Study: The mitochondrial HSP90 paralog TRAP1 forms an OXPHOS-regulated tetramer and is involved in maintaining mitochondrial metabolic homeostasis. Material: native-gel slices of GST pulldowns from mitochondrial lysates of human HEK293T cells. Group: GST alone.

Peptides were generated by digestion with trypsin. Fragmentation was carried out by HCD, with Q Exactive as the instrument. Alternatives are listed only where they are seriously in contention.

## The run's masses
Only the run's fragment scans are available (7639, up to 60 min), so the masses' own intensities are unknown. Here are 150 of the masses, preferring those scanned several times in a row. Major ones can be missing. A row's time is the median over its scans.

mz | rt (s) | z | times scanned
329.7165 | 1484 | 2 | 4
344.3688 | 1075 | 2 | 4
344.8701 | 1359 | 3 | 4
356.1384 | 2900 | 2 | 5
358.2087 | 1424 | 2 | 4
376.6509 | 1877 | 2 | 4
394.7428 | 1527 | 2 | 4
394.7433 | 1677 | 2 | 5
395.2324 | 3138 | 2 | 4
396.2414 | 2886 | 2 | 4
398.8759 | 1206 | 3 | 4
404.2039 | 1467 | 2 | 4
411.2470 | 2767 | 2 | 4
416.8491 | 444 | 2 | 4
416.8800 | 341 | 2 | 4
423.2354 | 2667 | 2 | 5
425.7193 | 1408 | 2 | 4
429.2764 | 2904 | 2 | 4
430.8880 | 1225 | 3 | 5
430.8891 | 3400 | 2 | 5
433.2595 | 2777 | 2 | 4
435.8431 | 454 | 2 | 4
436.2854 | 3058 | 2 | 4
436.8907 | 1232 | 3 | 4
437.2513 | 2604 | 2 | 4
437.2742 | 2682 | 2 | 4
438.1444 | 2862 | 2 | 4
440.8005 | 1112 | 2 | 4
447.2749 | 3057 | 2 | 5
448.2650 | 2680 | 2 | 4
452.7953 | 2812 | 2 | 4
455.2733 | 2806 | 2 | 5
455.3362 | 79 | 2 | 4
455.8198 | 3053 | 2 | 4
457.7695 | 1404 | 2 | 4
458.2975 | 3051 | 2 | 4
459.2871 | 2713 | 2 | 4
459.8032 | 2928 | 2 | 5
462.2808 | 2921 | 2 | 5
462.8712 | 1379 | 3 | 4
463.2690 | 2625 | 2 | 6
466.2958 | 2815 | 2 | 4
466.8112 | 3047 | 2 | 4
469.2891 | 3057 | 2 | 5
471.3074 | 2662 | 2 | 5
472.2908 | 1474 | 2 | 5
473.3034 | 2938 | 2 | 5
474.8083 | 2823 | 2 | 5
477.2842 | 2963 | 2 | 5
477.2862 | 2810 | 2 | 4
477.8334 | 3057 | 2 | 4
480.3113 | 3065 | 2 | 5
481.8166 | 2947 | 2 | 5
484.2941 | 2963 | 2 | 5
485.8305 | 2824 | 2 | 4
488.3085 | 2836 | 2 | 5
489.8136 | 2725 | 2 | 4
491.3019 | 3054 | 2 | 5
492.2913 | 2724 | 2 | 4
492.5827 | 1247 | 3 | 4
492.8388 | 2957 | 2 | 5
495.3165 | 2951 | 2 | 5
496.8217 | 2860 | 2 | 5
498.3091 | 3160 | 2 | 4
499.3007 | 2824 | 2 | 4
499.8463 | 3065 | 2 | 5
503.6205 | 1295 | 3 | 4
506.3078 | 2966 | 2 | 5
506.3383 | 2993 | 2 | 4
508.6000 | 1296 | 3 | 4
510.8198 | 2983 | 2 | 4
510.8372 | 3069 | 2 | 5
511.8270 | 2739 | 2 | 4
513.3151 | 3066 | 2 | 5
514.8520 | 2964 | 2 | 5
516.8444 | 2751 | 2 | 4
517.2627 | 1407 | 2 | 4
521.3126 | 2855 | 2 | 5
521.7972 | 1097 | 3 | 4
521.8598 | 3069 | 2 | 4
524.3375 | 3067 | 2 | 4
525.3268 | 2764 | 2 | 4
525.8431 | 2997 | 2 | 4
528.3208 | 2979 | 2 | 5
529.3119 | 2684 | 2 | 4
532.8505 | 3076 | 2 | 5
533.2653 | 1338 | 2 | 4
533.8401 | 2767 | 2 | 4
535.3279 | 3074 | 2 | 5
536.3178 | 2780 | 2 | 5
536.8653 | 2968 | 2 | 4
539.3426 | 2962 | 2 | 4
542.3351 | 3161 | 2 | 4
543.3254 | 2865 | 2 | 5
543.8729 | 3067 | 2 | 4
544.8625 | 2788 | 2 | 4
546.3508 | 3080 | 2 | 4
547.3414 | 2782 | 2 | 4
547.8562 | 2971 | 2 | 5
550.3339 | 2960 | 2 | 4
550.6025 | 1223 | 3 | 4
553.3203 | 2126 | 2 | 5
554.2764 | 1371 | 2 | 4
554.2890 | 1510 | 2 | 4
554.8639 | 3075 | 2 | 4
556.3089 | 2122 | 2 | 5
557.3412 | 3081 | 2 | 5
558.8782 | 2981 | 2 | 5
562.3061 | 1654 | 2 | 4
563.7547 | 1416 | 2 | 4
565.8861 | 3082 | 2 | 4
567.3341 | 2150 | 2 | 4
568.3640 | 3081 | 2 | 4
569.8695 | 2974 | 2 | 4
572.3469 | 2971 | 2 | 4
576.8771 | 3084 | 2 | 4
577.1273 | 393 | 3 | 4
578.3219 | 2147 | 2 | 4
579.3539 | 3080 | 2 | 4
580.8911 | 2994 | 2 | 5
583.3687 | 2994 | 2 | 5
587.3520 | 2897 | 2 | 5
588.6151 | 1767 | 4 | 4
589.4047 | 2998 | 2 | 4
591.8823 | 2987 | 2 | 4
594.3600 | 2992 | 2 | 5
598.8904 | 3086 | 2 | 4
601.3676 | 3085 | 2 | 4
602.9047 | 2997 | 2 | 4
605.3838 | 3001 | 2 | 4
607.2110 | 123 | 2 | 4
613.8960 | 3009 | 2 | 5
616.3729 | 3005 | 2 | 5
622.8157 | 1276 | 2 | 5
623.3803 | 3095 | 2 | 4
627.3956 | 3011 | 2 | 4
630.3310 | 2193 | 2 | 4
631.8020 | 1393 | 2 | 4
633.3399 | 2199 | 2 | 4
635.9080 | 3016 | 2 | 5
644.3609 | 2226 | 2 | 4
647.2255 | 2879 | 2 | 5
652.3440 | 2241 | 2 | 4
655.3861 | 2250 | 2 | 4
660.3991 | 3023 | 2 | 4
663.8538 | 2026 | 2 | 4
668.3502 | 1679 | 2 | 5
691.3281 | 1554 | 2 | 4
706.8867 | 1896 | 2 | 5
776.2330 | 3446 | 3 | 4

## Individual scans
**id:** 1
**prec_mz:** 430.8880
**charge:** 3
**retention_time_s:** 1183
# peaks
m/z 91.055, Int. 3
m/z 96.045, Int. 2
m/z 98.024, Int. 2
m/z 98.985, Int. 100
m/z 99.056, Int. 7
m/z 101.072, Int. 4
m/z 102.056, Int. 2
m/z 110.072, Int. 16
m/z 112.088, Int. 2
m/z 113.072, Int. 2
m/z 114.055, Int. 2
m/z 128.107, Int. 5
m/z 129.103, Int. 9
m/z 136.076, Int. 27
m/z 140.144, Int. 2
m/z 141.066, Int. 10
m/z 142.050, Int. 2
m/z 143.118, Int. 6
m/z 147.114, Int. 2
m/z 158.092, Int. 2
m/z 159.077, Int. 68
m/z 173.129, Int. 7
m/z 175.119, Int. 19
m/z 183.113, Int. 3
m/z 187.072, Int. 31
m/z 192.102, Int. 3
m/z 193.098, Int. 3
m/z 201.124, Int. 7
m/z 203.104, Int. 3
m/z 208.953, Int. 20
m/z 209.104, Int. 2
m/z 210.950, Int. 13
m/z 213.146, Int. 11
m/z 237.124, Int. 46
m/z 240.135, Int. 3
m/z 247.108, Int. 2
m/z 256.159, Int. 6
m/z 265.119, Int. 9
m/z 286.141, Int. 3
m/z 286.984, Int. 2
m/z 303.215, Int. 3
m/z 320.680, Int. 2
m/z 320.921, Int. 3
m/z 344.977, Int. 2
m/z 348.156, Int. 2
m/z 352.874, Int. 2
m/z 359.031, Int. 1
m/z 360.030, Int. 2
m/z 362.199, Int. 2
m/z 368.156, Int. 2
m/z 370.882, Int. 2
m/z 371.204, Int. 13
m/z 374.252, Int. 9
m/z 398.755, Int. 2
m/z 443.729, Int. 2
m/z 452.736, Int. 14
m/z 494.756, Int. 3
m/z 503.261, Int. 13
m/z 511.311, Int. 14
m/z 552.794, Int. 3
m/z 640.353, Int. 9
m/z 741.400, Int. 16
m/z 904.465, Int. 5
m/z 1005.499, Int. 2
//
Candidate: DAVTYTEHAKR
How sure: 99%
Protein: Histone H4 (H4C1, P62805)
Assignments: 102.06 [E immonium], 110.07 [H immonium], 112.09 [R-NH3 immonium], 136.08 [Y immonium], 158.09 [y1-NH3+], 159.08 [a2+], 173.13 [VT-CO internal], 175.12 [y1+], 183.11 [VT-H2O internal], 187.07 [b2+], 201.12 [VT internal], 209.10 [HA internal], 237.12 [TY-CO internal], 247.11 [TY-H2O internal], 256.16 [y4++], 265.12 [TY internal], 286.14 [b3+], 303.22 [y2+], 320.68 [y5++], 362.20 [y6-H2O++], 368.16 [TEH internal], 371.20 [y6++], 374.25 [y3+], 443.73 [y7-H2O++], 452.74 [y7++], 503.26 [y8++], 511.31 [y4+], 552.79 [y9++], 640.35 [y5+], 741.40 [y6+], 904.47 [y7+]

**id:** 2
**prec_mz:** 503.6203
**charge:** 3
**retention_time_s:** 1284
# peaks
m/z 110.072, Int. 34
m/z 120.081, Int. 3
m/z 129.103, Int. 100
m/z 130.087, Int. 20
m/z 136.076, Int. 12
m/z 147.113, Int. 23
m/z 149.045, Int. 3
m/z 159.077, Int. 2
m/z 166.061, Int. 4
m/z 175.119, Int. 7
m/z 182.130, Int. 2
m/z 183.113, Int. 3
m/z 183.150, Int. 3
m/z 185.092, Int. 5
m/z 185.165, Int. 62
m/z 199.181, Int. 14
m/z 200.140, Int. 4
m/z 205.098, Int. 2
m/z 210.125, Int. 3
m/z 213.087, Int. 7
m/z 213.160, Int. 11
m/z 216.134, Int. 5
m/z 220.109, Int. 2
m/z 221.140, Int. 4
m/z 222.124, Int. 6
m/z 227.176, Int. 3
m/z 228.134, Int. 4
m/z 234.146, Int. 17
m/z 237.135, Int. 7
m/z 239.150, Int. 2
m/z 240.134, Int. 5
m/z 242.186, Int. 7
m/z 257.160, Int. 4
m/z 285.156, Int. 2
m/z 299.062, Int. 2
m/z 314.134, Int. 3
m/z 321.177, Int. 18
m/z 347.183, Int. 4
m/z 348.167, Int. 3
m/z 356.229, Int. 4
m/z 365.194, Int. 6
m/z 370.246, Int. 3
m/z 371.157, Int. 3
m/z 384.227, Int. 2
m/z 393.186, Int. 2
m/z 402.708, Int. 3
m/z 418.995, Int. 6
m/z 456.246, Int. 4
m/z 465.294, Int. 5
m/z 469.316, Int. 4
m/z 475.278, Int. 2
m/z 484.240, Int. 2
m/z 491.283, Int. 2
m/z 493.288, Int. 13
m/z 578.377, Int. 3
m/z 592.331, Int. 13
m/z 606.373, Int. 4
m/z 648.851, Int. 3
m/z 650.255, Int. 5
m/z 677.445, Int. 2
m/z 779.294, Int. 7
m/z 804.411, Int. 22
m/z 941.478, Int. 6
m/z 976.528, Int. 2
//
Candidate: VLKQVHPDTGISSK
How sure: 99%
Protein: Histone H2B type 1-O (H2BC17, P23527) (or a close relative)
Assignments: 110.07 [H immonium], 129.10 [y1-H2O+], 130.09 [y1-NH3+], 147.11 [y1+], 159.08 [TG internal], 185.09 [PD-CO internal], 185.17 [a2+], 200.14 [QV-CO internal], 213.09 [PD internal], 213.16 [b2+], 216.13 [y2-H2O+], 228.13 [QV internal], 234.15 [y2+], 237.14 [VH internal], 242.19 [LK internal], 257.16 [KQ internal], 314.13 [PDT internal], 321.18 [y3+], 356.23 [KQV internal], 365.19 [QVH internal], 370.25 [LKQ internal], 371.16 [PDTG internal], 402.71 [y8++], 469.32 [b4+], 484.24 [PDTGI internal], 491.28 [y5+], 493.29 [KQVH internal], 592.33 [y6+], 648.85 [y12++], 804.41 [y8+], 941.48 [y9+]

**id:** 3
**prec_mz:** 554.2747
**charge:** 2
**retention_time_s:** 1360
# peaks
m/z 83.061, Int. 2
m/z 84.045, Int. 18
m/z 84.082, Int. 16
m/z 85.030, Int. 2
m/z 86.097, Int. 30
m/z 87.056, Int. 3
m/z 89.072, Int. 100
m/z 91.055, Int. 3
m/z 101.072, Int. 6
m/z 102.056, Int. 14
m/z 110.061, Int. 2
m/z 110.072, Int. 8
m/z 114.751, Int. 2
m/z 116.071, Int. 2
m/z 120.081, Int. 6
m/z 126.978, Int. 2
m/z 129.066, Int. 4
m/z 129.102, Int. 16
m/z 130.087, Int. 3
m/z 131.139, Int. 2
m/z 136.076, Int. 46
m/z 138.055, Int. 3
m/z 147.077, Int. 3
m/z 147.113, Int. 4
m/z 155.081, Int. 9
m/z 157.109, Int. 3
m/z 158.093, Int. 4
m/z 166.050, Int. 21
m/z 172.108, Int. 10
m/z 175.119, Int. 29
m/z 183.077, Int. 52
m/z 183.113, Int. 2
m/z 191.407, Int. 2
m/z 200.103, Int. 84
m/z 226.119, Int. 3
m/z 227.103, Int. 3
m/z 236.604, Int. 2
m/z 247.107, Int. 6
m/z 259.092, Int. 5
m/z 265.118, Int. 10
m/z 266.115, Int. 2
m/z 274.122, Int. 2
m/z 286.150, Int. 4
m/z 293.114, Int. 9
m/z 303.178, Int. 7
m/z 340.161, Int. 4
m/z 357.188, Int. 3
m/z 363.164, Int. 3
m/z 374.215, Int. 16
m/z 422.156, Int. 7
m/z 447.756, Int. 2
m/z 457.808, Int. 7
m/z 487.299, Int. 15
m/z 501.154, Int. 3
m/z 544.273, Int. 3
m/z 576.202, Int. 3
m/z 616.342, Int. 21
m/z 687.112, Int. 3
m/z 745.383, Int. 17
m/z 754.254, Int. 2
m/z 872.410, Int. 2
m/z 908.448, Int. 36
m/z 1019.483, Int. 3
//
Candidate: AQYEEIAQR
How sure: 99%
Protein: Keratin, type II cytoskeletal 2 epidermal (KRT2, P35908) (or a close relative), a common contaminant
Assignments: 84.05 [E-H2O immonium], 86.10 [L/I immonium], 101.07 [Q immonium], 102.06 [E immonium], 136.08 [Y immonium], 157.11 [y1-H2O+], 158.09 [y1-NH3+], 172.11 [a2+], 175.12 [y1+], 183.08 [b2-NH3+], 200.10 [b2+], 259.09 [EE internal], 265.12 [YE-CO internal], 286.15 [y2-NH3+], 293.11 [YE internal], 303.18 [y2+], 357.19 [y3-NH3+], 363.16 [b3+], 374.22 [y3+], 422.16 [YEE internal], 487.30 [y4+], 616.34 [y5+], 745.38 [y6+], 908.45 [y7+], 1019.48 [y8-NH3+]

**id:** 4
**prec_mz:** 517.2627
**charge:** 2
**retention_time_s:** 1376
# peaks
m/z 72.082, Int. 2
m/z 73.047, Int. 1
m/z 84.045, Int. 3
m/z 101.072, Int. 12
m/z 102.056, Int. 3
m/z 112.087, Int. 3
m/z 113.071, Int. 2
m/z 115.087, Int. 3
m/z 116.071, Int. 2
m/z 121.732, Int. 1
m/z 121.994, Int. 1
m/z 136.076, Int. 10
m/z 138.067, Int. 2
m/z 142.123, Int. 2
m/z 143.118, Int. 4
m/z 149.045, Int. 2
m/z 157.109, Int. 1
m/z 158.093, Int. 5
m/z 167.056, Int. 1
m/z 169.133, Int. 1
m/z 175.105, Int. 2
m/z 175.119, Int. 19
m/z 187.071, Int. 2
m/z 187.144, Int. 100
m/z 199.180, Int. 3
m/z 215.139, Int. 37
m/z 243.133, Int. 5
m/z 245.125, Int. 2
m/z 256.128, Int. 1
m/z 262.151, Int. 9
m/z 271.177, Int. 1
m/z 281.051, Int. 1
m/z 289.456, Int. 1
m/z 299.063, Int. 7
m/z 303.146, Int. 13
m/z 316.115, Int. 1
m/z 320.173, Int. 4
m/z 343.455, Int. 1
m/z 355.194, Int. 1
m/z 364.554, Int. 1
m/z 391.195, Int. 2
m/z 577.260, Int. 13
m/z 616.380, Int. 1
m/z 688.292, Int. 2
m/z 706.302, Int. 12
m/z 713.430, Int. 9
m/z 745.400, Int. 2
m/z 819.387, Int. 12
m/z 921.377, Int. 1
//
Candidate: TLLEGEESR
How sure: 99%
Protein: Keratin, type II cytoskeletal 1 (KRT1, P04264) (or a close relative), a common contaminant
Assignments: 84.05 [E-H2O immonium], 102.06 [E immonium], 112.09 [R-NH3 immonium], 157.11 [y1-H2O+], 158.09 [y1-NH3+], 175.12 [y1+], 187.07 [EG internal], 187.14 [a2+], 215.14 [b2+], 243.13 [LE internal], 245.13 [y2-NH3+], 262.15 [y2+], 316.12 [EGE internal], 391.20 [y3+], 577.26 [y5+], 688.29 [y6-H2O+], 706.30 [y6+], 819.39 [y7+]

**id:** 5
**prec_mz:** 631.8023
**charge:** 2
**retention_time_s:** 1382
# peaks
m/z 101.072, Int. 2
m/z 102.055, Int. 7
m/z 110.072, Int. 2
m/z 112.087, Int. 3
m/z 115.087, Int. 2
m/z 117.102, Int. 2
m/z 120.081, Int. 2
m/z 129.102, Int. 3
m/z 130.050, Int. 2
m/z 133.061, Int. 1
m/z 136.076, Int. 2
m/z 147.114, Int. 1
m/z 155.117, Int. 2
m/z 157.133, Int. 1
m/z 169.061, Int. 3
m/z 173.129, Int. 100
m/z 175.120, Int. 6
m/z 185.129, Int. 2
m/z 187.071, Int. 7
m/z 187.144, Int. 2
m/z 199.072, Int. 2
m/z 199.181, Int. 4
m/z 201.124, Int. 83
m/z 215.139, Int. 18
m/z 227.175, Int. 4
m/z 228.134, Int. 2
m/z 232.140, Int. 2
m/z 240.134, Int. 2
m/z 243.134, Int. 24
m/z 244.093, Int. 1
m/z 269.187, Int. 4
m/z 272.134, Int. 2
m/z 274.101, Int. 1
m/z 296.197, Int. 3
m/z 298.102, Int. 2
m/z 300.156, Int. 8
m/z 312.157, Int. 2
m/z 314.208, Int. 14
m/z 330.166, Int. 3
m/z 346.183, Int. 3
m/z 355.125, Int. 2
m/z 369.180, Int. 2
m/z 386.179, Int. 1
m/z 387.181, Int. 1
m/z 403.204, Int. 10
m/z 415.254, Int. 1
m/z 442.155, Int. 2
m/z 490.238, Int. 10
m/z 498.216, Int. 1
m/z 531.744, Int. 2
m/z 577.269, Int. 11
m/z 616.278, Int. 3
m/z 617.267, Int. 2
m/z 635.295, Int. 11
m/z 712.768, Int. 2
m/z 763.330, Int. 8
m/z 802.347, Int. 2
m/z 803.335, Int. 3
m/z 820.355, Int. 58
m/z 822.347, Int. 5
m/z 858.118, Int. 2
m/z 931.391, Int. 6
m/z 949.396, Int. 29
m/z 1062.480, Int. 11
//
Candidate: SLLEGEGSSGGGGR
How sure: 99%
Protein: Keratin, type I cytoskeletal 10 (KRT10, P13645) (or a close relative), a common contaminant
Assignments: 102.06 [E immonium], 112.09 [R-NH3 immonium], 169.06 [EG-H2O internal], 173.13 [a2+], 175.12 [y1+], 187.07 [EG internal], 199.18 [LL-CO internal], 201.12 [b2+], 215.14 [LE-CO internal], 227.18 [LL internal], 232.14 [y2+], 243.13 [LE internal], 244.09 [GEG internal], 272.13 [y3-NH3+], 274.10 [EGS internal], 296.20 [b3-H2O+], 300.16 [LEG internal], 314.21 [b3+], 346.18 [y4+], 386.18 [y5-NH3+], 403.20 [y5+], 490.24 [y6+], 531.74 [y12++], 577.27 [y7+], 616.28 [y8-H2O+], 617.27 [y8-NH3+], 763.33 [y9+], 802.35 [y10-H2O+], 803.34 [y10-NH3+], 820.36 [y10+], 931.39 [y11-H2O+], 949.40 [y11+], 1062.48 [y12+]

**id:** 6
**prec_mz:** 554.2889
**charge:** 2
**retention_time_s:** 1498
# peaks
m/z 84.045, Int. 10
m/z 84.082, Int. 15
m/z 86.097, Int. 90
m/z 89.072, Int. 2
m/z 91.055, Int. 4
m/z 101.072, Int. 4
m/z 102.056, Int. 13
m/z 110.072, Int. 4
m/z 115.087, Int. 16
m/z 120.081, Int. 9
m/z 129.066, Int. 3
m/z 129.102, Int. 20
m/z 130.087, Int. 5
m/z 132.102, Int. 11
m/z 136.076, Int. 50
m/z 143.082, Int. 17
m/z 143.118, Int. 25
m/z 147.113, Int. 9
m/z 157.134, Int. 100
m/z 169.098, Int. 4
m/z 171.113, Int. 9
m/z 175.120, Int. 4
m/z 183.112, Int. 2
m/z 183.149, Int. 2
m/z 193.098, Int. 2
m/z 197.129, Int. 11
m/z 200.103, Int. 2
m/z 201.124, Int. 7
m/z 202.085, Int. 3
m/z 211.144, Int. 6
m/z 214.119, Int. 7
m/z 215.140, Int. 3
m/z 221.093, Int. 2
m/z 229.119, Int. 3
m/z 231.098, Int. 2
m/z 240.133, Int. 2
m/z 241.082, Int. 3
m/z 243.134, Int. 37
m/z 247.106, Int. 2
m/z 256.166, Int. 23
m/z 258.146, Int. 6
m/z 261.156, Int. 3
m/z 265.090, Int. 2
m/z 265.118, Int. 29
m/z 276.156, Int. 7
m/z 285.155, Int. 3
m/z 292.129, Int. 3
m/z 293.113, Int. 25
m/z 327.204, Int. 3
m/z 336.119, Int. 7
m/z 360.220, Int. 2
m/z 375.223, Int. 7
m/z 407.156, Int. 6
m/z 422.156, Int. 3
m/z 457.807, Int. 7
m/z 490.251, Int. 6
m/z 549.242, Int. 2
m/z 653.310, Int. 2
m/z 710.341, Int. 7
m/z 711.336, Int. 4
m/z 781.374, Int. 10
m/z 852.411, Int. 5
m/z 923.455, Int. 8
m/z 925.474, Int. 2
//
Candidate: ALAAAGYDVEK
How sure: 99%
Protein: Histone H1.2 (H1-2, P16403) (or a close relative)
Assignments: 84.05 [E-H2O immonium], 84.08 [K-NH3 immonium], 86.10 [L/I immonium], 101.07 [AG-CO internal], 102.06 [E immonium], 115.09 [AA-CO internal], 129.07 [AG internal], 129.10 [y1-H2O+], 130.09 [y1-NH3+], 136.08 [Y immonium], 143.08 [AA internal], 147.11 [y1+], 157.13 [a2+], 193.10 [GY-CO internal], 200.10 [AAG internal], 201.12 [VE-CO internal], 214.12 [AAA internal], 221.09 [GY internal], 229.12 [VE internal], 256.17 [b3+], 258.15 [y2-H2O+], 276.16 [y2+], 292.13 [AGY internal], 327.20 [b4+], 336.12 [GYD internal], 375.22 [y3+], 407.16 [AGYD internal], 490.25 [y4+], 653.31 [y5+], 710.34 [y6+], 781.37 [y7+], 852.41 [y8+], 923.46 [y9+]

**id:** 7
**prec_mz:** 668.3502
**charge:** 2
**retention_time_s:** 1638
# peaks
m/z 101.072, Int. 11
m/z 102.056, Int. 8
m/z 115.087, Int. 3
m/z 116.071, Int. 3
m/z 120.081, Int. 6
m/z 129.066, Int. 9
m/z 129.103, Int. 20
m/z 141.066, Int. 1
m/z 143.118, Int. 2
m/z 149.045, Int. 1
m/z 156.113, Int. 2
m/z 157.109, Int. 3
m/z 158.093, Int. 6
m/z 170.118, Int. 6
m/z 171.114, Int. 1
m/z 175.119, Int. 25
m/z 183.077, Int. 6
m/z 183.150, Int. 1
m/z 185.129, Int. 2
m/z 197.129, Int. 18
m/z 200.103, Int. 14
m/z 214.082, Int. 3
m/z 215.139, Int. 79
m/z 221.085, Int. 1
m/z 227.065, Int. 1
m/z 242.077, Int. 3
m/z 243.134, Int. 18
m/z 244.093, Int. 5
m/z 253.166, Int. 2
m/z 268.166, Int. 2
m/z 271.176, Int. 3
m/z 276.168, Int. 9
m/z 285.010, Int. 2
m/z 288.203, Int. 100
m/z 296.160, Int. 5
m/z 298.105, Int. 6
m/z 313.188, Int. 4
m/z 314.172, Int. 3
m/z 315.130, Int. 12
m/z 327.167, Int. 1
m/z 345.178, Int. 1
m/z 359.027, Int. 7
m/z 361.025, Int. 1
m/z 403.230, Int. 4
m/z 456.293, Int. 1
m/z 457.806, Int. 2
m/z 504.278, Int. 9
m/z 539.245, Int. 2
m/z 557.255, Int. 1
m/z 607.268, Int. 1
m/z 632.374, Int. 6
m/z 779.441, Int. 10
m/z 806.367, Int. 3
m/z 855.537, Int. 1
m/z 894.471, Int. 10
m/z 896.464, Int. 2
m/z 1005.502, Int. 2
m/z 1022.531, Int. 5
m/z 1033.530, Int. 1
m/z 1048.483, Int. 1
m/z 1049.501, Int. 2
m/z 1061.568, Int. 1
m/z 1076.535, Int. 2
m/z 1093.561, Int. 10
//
Candidate: EIAQDFKTDLR
How sure: 99%
Protein: Histone H3.3 (H3-3A, P84243) (or a close relative)
Assignments: 101.07 [Q immonium], 102.06 [a1+], 120.08 [F immonium], 157.11 [y1-H2O+], 158.09 [y1-NH3+], 175.12 [y1+], 185.13 [IA internal], 200.10 [AQ internal], 215.14 [a2+], 243.13 [b2+], 244.09 [QD internal], 271.18 [y2-NH3+], 276.17 [FK internal], 288.20 [y2+], 296.16 [b3-H2O+], 313.19 [IAQ internal], 314.17 [b3+], 315.13 [AQD internal], 327.17 [KTD-H2O internal], 345.18 [KTD internal], 403.23 [y3+], 504.28 [y4+], 539.25 [b5-H2O+], 557.26 [b5+], 632.37 [y5+], 779.44 [y6+], 894.47 [y7+], 1005.50 [y8-NH3+], 1022.53 [y8+], 1076.54 [y9-NH3+], 1093.56 [y9+]

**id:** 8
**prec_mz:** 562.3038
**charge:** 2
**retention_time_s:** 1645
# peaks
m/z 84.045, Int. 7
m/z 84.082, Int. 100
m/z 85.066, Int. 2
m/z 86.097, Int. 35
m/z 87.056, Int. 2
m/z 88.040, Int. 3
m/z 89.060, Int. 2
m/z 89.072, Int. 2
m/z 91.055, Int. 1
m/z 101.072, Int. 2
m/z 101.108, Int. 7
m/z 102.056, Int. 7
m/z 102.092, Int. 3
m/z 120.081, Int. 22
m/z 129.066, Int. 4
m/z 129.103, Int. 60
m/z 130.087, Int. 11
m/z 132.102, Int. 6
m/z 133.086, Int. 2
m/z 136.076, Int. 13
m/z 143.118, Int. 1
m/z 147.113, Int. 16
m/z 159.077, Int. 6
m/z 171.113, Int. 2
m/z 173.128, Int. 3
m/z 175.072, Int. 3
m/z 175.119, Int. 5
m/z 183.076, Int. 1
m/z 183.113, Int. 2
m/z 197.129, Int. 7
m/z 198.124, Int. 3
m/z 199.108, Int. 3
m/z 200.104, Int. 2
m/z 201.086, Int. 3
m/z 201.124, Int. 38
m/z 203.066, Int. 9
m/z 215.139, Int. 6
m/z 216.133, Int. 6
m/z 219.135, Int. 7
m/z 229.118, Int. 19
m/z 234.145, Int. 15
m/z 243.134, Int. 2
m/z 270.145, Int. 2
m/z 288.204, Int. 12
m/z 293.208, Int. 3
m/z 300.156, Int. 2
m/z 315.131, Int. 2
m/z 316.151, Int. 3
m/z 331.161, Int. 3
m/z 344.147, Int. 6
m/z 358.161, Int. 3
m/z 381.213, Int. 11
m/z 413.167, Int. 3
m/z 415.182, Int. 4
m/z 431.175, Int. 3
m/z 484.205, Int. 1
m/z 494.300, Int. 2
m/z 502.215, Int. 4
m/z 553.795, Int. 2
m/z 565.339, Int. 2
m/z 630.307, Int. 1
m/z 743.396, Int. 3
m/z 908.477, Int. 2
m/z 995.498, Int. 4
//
Candidate: KSDVEAIFSK
How sure: 99%
Protein: Heterogeneous nuclear ribonucleoproteins C1/C2 (HNRNPC, P07910) (or a close relative)
Assignments: 84.05 [E-H2O immonium], 84.08 [K-NH3 immonium], 86.10 [L/I immonium], 88.04 [D immonium], 101.11 [a1+], 102.06 [E immonium], 120.08 [F immonium], 129.10 [y1-H2O+], 130.09 [y1-NH3+], 147.11 [y1+], 198.12 [b2-H2O+], 199.11 [b2-NH3+], 216.13 [b2+], 234.15 [y2+], 300.16 [VEA internal], 331.16 [b3+], 344.15 [DVE internal], 381.21 [y3+], 415.18 [DVEA internal], 431.18 [SDVE internal], 494.30 [y4+], 553.80 [parent-NH3++], 565.34 [y5+], 630.31 [b6+], 743.40 [b7+], 908.48 [y8+], 995.50 [y9+]

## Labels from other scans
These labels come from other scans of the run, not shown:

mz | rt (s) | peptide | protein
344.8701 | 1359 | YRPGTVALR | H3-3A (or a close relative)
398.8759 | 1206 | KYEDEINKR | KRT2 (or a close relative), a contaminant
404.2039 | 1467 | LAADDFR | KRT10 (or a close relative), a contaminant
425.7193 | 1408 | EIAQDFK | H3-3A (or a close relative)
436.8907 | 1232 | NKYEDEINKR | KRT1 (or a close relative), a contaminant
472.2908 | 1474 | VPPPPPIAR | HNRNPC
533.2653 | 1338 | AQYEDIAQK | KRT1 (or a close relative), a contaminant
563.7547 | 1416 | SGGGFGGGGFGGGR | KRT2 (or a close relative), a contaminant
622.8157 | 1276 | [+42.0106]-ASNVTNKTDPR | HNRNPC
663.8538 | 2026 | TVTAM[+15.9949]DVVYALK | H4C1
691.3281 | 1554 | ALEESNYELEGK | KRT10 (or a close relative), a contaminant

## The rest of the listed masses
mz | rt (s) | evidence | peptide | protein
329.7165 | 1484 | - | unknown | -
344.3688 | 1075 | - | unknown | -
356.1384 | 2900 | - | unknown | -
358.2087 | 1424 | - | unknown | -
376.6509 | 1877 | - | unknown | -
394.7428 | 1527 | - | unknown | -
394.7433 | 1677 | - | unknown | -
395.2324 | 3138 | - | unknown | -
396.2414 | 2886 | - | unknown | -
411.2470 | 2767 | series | likely a PEG-type polymer or detergent, in a series 44.026 Da apart in neutral mass | -
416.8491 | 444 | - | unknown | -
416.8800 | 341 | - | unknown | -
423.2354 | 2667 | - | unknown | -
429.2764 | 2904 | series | likely a PEG-type polymer or detergent, in a series 44.026 Da apart in neutral mass | -
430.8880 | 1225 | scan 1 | DAVTYTEHAKR | H4C1
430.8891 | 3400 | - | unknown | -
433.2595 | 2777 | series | likely a PEG-type polymer or detergent, in a series 44.026 Da apart in neutral mass | -
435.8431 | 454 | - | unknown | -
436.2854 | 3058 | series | likely a PEG-type polymer or detergent, in a series 44.026 Da apart in neutral mass | -
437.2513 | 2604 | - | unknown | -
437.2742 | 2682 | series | likely a PEG-type polymer or detergent, in a series 44.026 Da apart in neutral mass | -
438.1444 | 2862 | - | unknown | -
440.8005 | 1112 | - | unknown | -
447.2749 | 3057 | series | likely a PEG-type polymer or detergent, in a series 44.026 Da apart in neutral mass | -
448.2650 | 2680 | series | likely a PEG-type polymer or detergent, in a series 44.026 Da apart in neutral mass | -
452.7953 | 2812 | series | likely a PEG-type polymer or detergent, in a series 44.026 Da apart in neutral mass | -
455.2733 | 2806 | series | likely a PEG-type polymer or detergent, in a series 44.026 Da apart in neutral mass | -
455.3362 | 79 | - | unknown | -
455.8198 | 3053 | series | likely a PEG-type polymer or detergent, in a series 44.026 Da apart in neutral mass | -
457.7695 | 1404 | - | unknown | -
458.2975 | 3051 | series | likely a PEG-type polymer or detergent, in a series 44.026 Da apart in neutral mass | -
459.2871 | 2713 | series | likely a PEG-type polymer or detergent, in a series 44.026 Da apart in neutral mass | -
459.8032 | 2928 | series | likely a PEG-type polymer or detergent, in a series 44.026 Da apart in neutral mass | -
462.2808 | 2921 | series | likely a PEG-type polymer or detergent, in a series 44.026 Da apart in neutral mass | -
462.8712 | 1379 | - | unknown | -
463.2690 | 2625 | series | likely a PEG-type polymer or detergent, in a series 44.026 Da apart in neutral mass | -
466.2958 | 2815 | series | likely a PEG-type polymer or detergent, in a series 44.026 Da apart in neutral mass | -
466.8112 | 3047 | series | likely a PEG-type polymer or detergent, in a series 44.026 Da apart in neutral mass | -
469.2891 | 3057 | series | likely a PEG-type polymer or detergent, in a series 44.026 Da apart in neutral mass | -
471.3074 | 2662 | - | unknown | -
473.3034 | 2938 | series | likely a PEG-type polymer or detergent, in a series 44.026 Da apart in neutral mass | -
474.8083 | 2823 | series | likely a PEG-type polymer or detergent, in a series 44.026 Da apart in neutral mass | -
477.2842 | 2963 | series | likely a PEG-type polymer or detergent, in a series 44.026 Da apart in neutral mass | -
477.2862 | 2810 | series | likely a PEG-type polymer or detergent, in a series 44.026 Da apart in neutral mass | -
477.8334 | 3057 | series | likely a PEG-type polymer or detergent, in a series 44.026 Da apart in neutral mass | -
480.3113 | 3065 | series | likely a PEG-type polymer or detergent, in a series 44.026 Da apart in neutral mass | -
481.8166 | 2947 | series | likely a PEG-type polymer or detergent, in a series 44.026 Da apart in neutral mass | -
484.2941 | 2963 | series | likely a PEG-type polymer or detergent, in a series 44.026 Da apart in neutral mass | -
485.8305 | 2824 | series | likely a PEG-type polymer or detergent, in a series 44.026 Da apart in neutral mass | -
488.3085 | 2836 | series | likely a PEG-type polymer or detergent, in a series 44.026 Da apart in neutral mass | -
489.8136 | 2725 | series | likely a PEG-type polymer or detergent, in a series 44.026 Da apart in neutral mass | -
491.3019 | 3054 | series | likely a PEG-type polymer or detergent, in a series 44.026 Da apart in neutral mass | -
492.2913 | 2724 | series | likely a PEG-type polymer or detergent, in a series 44.026 Da apart in neutral mass | -
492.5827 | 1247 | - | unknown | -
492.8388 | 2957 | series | likely a PEG-type polymer or detergent, in a series 44.026 Da apart in neutral mass | -
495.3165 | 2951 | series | likely a PEG-type polymer or detergent, in a series 44.026 Da apart in neutral mass | -
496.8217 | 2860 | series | likely a PEG-type polymer or detergent, in a series 44.026 Da apart in neutral mass | -
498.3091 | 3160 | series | likely a PEG-type polymer or detergent, in a series 44.026 Da apart in neutral mass | -
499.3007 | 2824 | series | likely a PEG-type polymer or detergent, in a series 44.026 Da apart in neutral mass | -
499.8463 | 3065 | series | likely a PEG-type polymer or detergent, in a series 44.026 Da apart in neutral mass | -
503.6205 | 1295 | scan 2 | VLKQVHPDTGISSK | H2BC17 (or a close relative)
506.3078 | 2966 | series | likely a PEG-type polymer or detergent, in a series 44.026 Da apart in neutral mass | -
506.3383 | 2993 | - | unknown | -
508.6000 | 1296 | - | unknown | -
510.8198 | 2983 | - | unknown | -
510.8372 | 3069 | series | likely a PEG-type polymer or detergent, in a series 44.026 Da apart in neutral mass | -
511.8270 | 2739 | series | likely a PEG-type polymer or detergent, in a series 44.026 Da apart in neutral mass | -
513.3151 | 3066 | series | likely a PEG-type polymer or detergent, in a series 44.026 Da apart in neutral mass | -
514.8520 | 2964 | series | likely a PEG-type polymer or detergent, in a series 44.026 Da apart in neutral mass | -
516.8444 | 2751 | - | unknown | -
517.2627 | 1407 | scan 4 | TLLEGEESR | KRT1 (or a close relative), a contaminant
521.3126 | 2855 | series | likely a PEG-type polymer or detergent, in a series 44.026 Da apart in neutral mass | -
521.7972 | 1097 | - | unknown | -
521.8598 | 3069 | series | likely a PEG-type polymer or detergent, in a series 44.026 Da apart in neutral mass | -
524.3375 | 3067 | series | likely a PEG-type polymer or detergent, in a series 44.026 Da apart in neutral mass | -
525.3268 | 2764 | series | likely a PEG-type polymer or detergent, in a series 44.026 Da apart in neutral mass | -
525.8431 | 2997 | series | likely a PEG-type polymer or detergent, in a series 44.026 Da apart in neutral mass | -
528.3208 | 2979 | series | likely a PEG-type polymer or detergent, in a series 44.026 Da apart in neutral mass | -
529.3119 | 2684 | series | likely a PEG-type polymer or detergent, in a series 44.026 Da apart in neutral mass | -
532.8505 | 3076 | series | likely a PEG-type polymer or detergent, in a series 44.026 Da apart in neutral mass | -
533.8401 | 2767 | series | likely a PEG-type polymer or detergent, in a series 44.026 Da apart in neutral mass | -
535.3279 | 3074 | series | likely a PEG-type polymer or detergent, in a series 44.026 Da apart in neutral mass | -
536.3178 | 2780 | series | likely a PEG-type polymer or detergent, in a series 44.026 Da apart in neutral mass | -
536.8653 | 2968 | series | likely a PEG-type polymer or detergent, in a series 44.026 Da apart in neutral mass | -
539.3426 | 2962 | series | likely a PEG-type polymer or detergent, in a series 44.026 Da apart in neutral mass | -
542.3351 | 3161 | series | likely a PEG-type polymer or detergent, in a series 44.026 Da apart in neutral mass | -
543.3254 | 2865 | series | likely a PEG-type polymer or detergent, in a series 44.026 Da apart in neutral mass | -
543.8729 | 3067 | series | likely a PEG-type polymer or detergent, in a series 44.026 Da apart in neutral mass | -
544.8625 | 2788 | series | likely a PEG-type polymer or detergent, in a series 44.026 Da apart in neutral mass | -
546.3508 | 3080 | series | likely a PEG-type polymer or detergent, in a series 44.026 Da apart in neutral mass | -
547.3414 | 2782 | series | likely a PEG-type polymer or detergent, in a series 44.026 Da apart in neutral mass | -
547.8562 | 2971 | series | likely a PEG-type polymer or detergent, in a series 44.026 Da apart in neutral mass | -
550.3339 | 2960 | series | likely a PEG-type polymer or detergent, in a series 44.026 Da apart in neutral mass | -
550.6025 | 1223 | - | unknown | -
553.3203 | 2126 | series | likely a PEG-type polymer or detergent, in a series 44.026 Da apart in neutral mass | -
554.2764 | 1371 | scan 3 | AQYEEIAQR | KRT2 (or a close relative), a contaminant
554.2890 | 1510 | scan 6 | ALAAAGYDVEK | H1-2 (or a close relative)
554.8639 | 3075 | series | likely a PEG-type polymer or detergent, in a series 44.026 Da apart in neutral mass | -
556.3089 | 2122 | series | likely a PEG-type polymer or detergent, in a series 44.026 Da apart in neutral mass | -
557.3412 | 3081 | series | likely a PEG-type polymer or detergent, in a series 44.026 Da apart in neutral mass | -
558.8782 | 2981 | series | likely a PEG-type polymer or detergent, in a series 44.026 Da apart in neutral mass | -
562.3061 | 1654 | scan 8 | KSDVEAIFSK | HNRNPC (or a close relative)
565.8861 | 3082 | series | likely a PEG-type polymer or detergent, in a series 44.026 Da apart in neutral mass | -
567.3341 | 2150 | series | likely a PEG-type polymer or detergent, in a series 44.026 Da apart in neutral mass | -
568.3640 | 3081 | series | likely a PEG-type polymer or detergent, in a series 44.026 Da apart in neutral mass | -
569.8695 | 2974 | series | likely a PEG-type polymer or detergent, in a series 44.026 Da apart in neutral mass | -
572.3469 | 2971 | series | likely a PEG-type polymer or detergent, in a series 44.026 Da apart in neutral mass | -
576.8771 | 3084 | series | likely a PEG-type polymer or detergent, in a series 44.026 Da apart in neutral mass | -
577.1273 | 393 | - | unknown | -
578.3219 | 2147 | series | likely a PEG-type polymer or detergent, in a series 44.026 Da apart in neutral mass | -
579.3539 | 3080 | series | likely a PEG-type polymer or detergent, in a series 44.026 Da apart in neutral mass | -
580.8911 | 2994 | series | likely a PEG-type polymer or detergent, in a series 44.026 Da apart in neutral mass | -
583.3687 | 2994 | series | likely a PEG-type polymer or detergent, in a series 44.026 Da apart in neutral mass | -
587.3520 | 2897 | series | likely a PEG-type polymer or detergent, in a series 44.026 Da apart in neutral mass | -
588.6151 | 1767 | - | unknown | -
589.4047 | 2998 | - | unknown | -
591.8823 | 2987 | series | likely a PEG-type polymer or detergent, in a series 44.026 Da apart in neutral mass | -
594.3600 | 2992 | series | likely a PEG-type polymer or detergent, in a series 44.026 Da apart in neutral mass | -
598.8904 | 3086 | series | likely a PEG-type polymer or detergent, in a series 44.026 Da apart in neutral mass | -
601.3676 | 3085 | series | likely a PEG-type polymer or detergent, in a series 44.026 Da apart in neutral mass | -
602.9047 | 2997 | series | likely a PEG-type polymer or detergent, in a series 44.026 Da apart in neutral mass | -
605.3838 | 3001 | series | likely a PEG-type polymer or detergent, in a series 44.026 Da apart in neutral mass | -
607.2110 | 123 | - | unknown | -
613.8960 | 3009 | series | likely a PEG-type polymer or detergent, in a series 44.026 Da apart in neutral mass | -
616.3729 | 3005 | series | likely a PEG-type polymer or detergent, in a series 44.026 Da apart in neutral mass | -
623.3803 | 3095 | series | likely a PEG-type polymer or detergent, in a series 44.026 Da apart in neutral mass | -
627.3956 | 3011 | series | likely a PEG-type polymer or detergent, in a series 44.026 Da apart in neutral mass | -
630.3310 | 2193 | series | likely a PEG-type polymer or detergent, in a series 44.026 Da apart in neutral mass | -
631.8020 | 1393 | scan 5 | SLLEGEGSSGGGGR | KRT10 (or a close relative), a contaminant
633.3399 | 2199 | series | likely a PEG-type polymer or detergent, in a series 44.026 Da apart in neutral mass | -
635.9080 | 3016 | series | likely a PEG-type polymer or detergent, in a series 44.026 Da apart in neutral mass | -
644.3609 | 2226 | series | likely a PEG-type polymer or detergent, in a series 44.026 Da apart in neutral mass | -
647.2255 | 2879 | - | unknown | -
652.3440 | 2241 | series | likely a PEG-type polymer or detergent, in a series 44.026 Da apart in neutral mass | -
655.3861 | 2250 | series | likely a PEG-type polymer or detergent, in a series 44.026 Da apart in neutral mass | -
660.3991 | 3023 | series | likely a PEG-type polymer or detergent, in a series 44.026 Da apart in neutral mass | -
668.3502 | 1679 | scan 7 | EIAQDFKTDLR | H3-3A (or a close relative)
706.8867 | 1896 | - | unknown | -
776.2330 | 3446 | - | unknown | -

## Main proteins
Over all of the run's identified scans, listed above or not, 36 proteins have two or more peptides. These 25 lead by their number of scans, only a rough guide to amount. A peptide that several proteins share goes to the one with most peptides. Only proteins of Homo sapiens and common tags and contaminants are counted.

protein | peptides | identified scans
Histone H4 (H4C1, P62805) | 13 | 46
Keratin, type II cytoskeletal 1 (KRT1, P04264), a common contaminant | 19 | 36
Histone H3.3 (H3-3A, P84243) (or a close relative) | 10 | 35
Keratin, type I cytoskeletal 9 (KRT9, P35527), a common contaminant | 18 | 34
Keratin, type II cytoskeletal 2 epidermal (KRT2, P35908), a common contaminant | 23 | 31
Keratin, type I cytoskeletal 10 (KRT10, P13645), a common contaminant | 21 | 31
Trypsin (P00761, Sus scrofa), a common contaminant | 2 | 29
Histone H1.2 (H1-2, P16403) | 14 | 28
Histone H2B type 1-O (H2BC17, P23527) (or a close relative) | 7 | 20
Heterogeneous nuclear ribonucleoproteins C1/C2 (HNRNPC, P07910) | 12 | 19
Elongation factor 1-gamma (EEF1G, P26641) | 12 | 16
Histone H2A type 1-C (H2AC6, Q93077) (or a close relative) | 3 | 16
Hornerin (HRNR, Q86YZ3), a common contaminant | 7 | 11
Histone H2B type 1-H (H2BC9, Q93079) (or a close relative) | 3 | 8
Keratin, type II cytoskeletal 5 (KRT5, P13647), a common contaminant | 7 | 7
Heterogeneous nuclear ribonucleoprotein A1 (HNRNPA1, P09651) | 7 | 7
Desmoplakin (DSP, P15924) | 6 | 6
Keratin, type II cytoskeletal 6A (KRT6A, P02538), a common contaminant | 6 | 6
Heterogeneous nuclear ribonucleoproteins A2/B1 (HNRNPA2B1, P22626) | 6 | 6
Large ribosomal subunit protein uL3 (RPL3, P39023) | 4 | 4
Junction plakoglobin (JUP, P14923) | 4 | 4
Keratin, type I cytoskeletal 14 (KRT14, P02533), a common contaminant | 4 | 4
Large ribosomal subunit protein uL24 (RPL26, P61254) (or a close relative) | 4 | 4
Beta-lactoglobulin (LGB, P02754, Bos taurus), a common contaminant | 4 | 4
Large ribosomal subunit protein eL22 (RPL22, P35268) | 3 | 4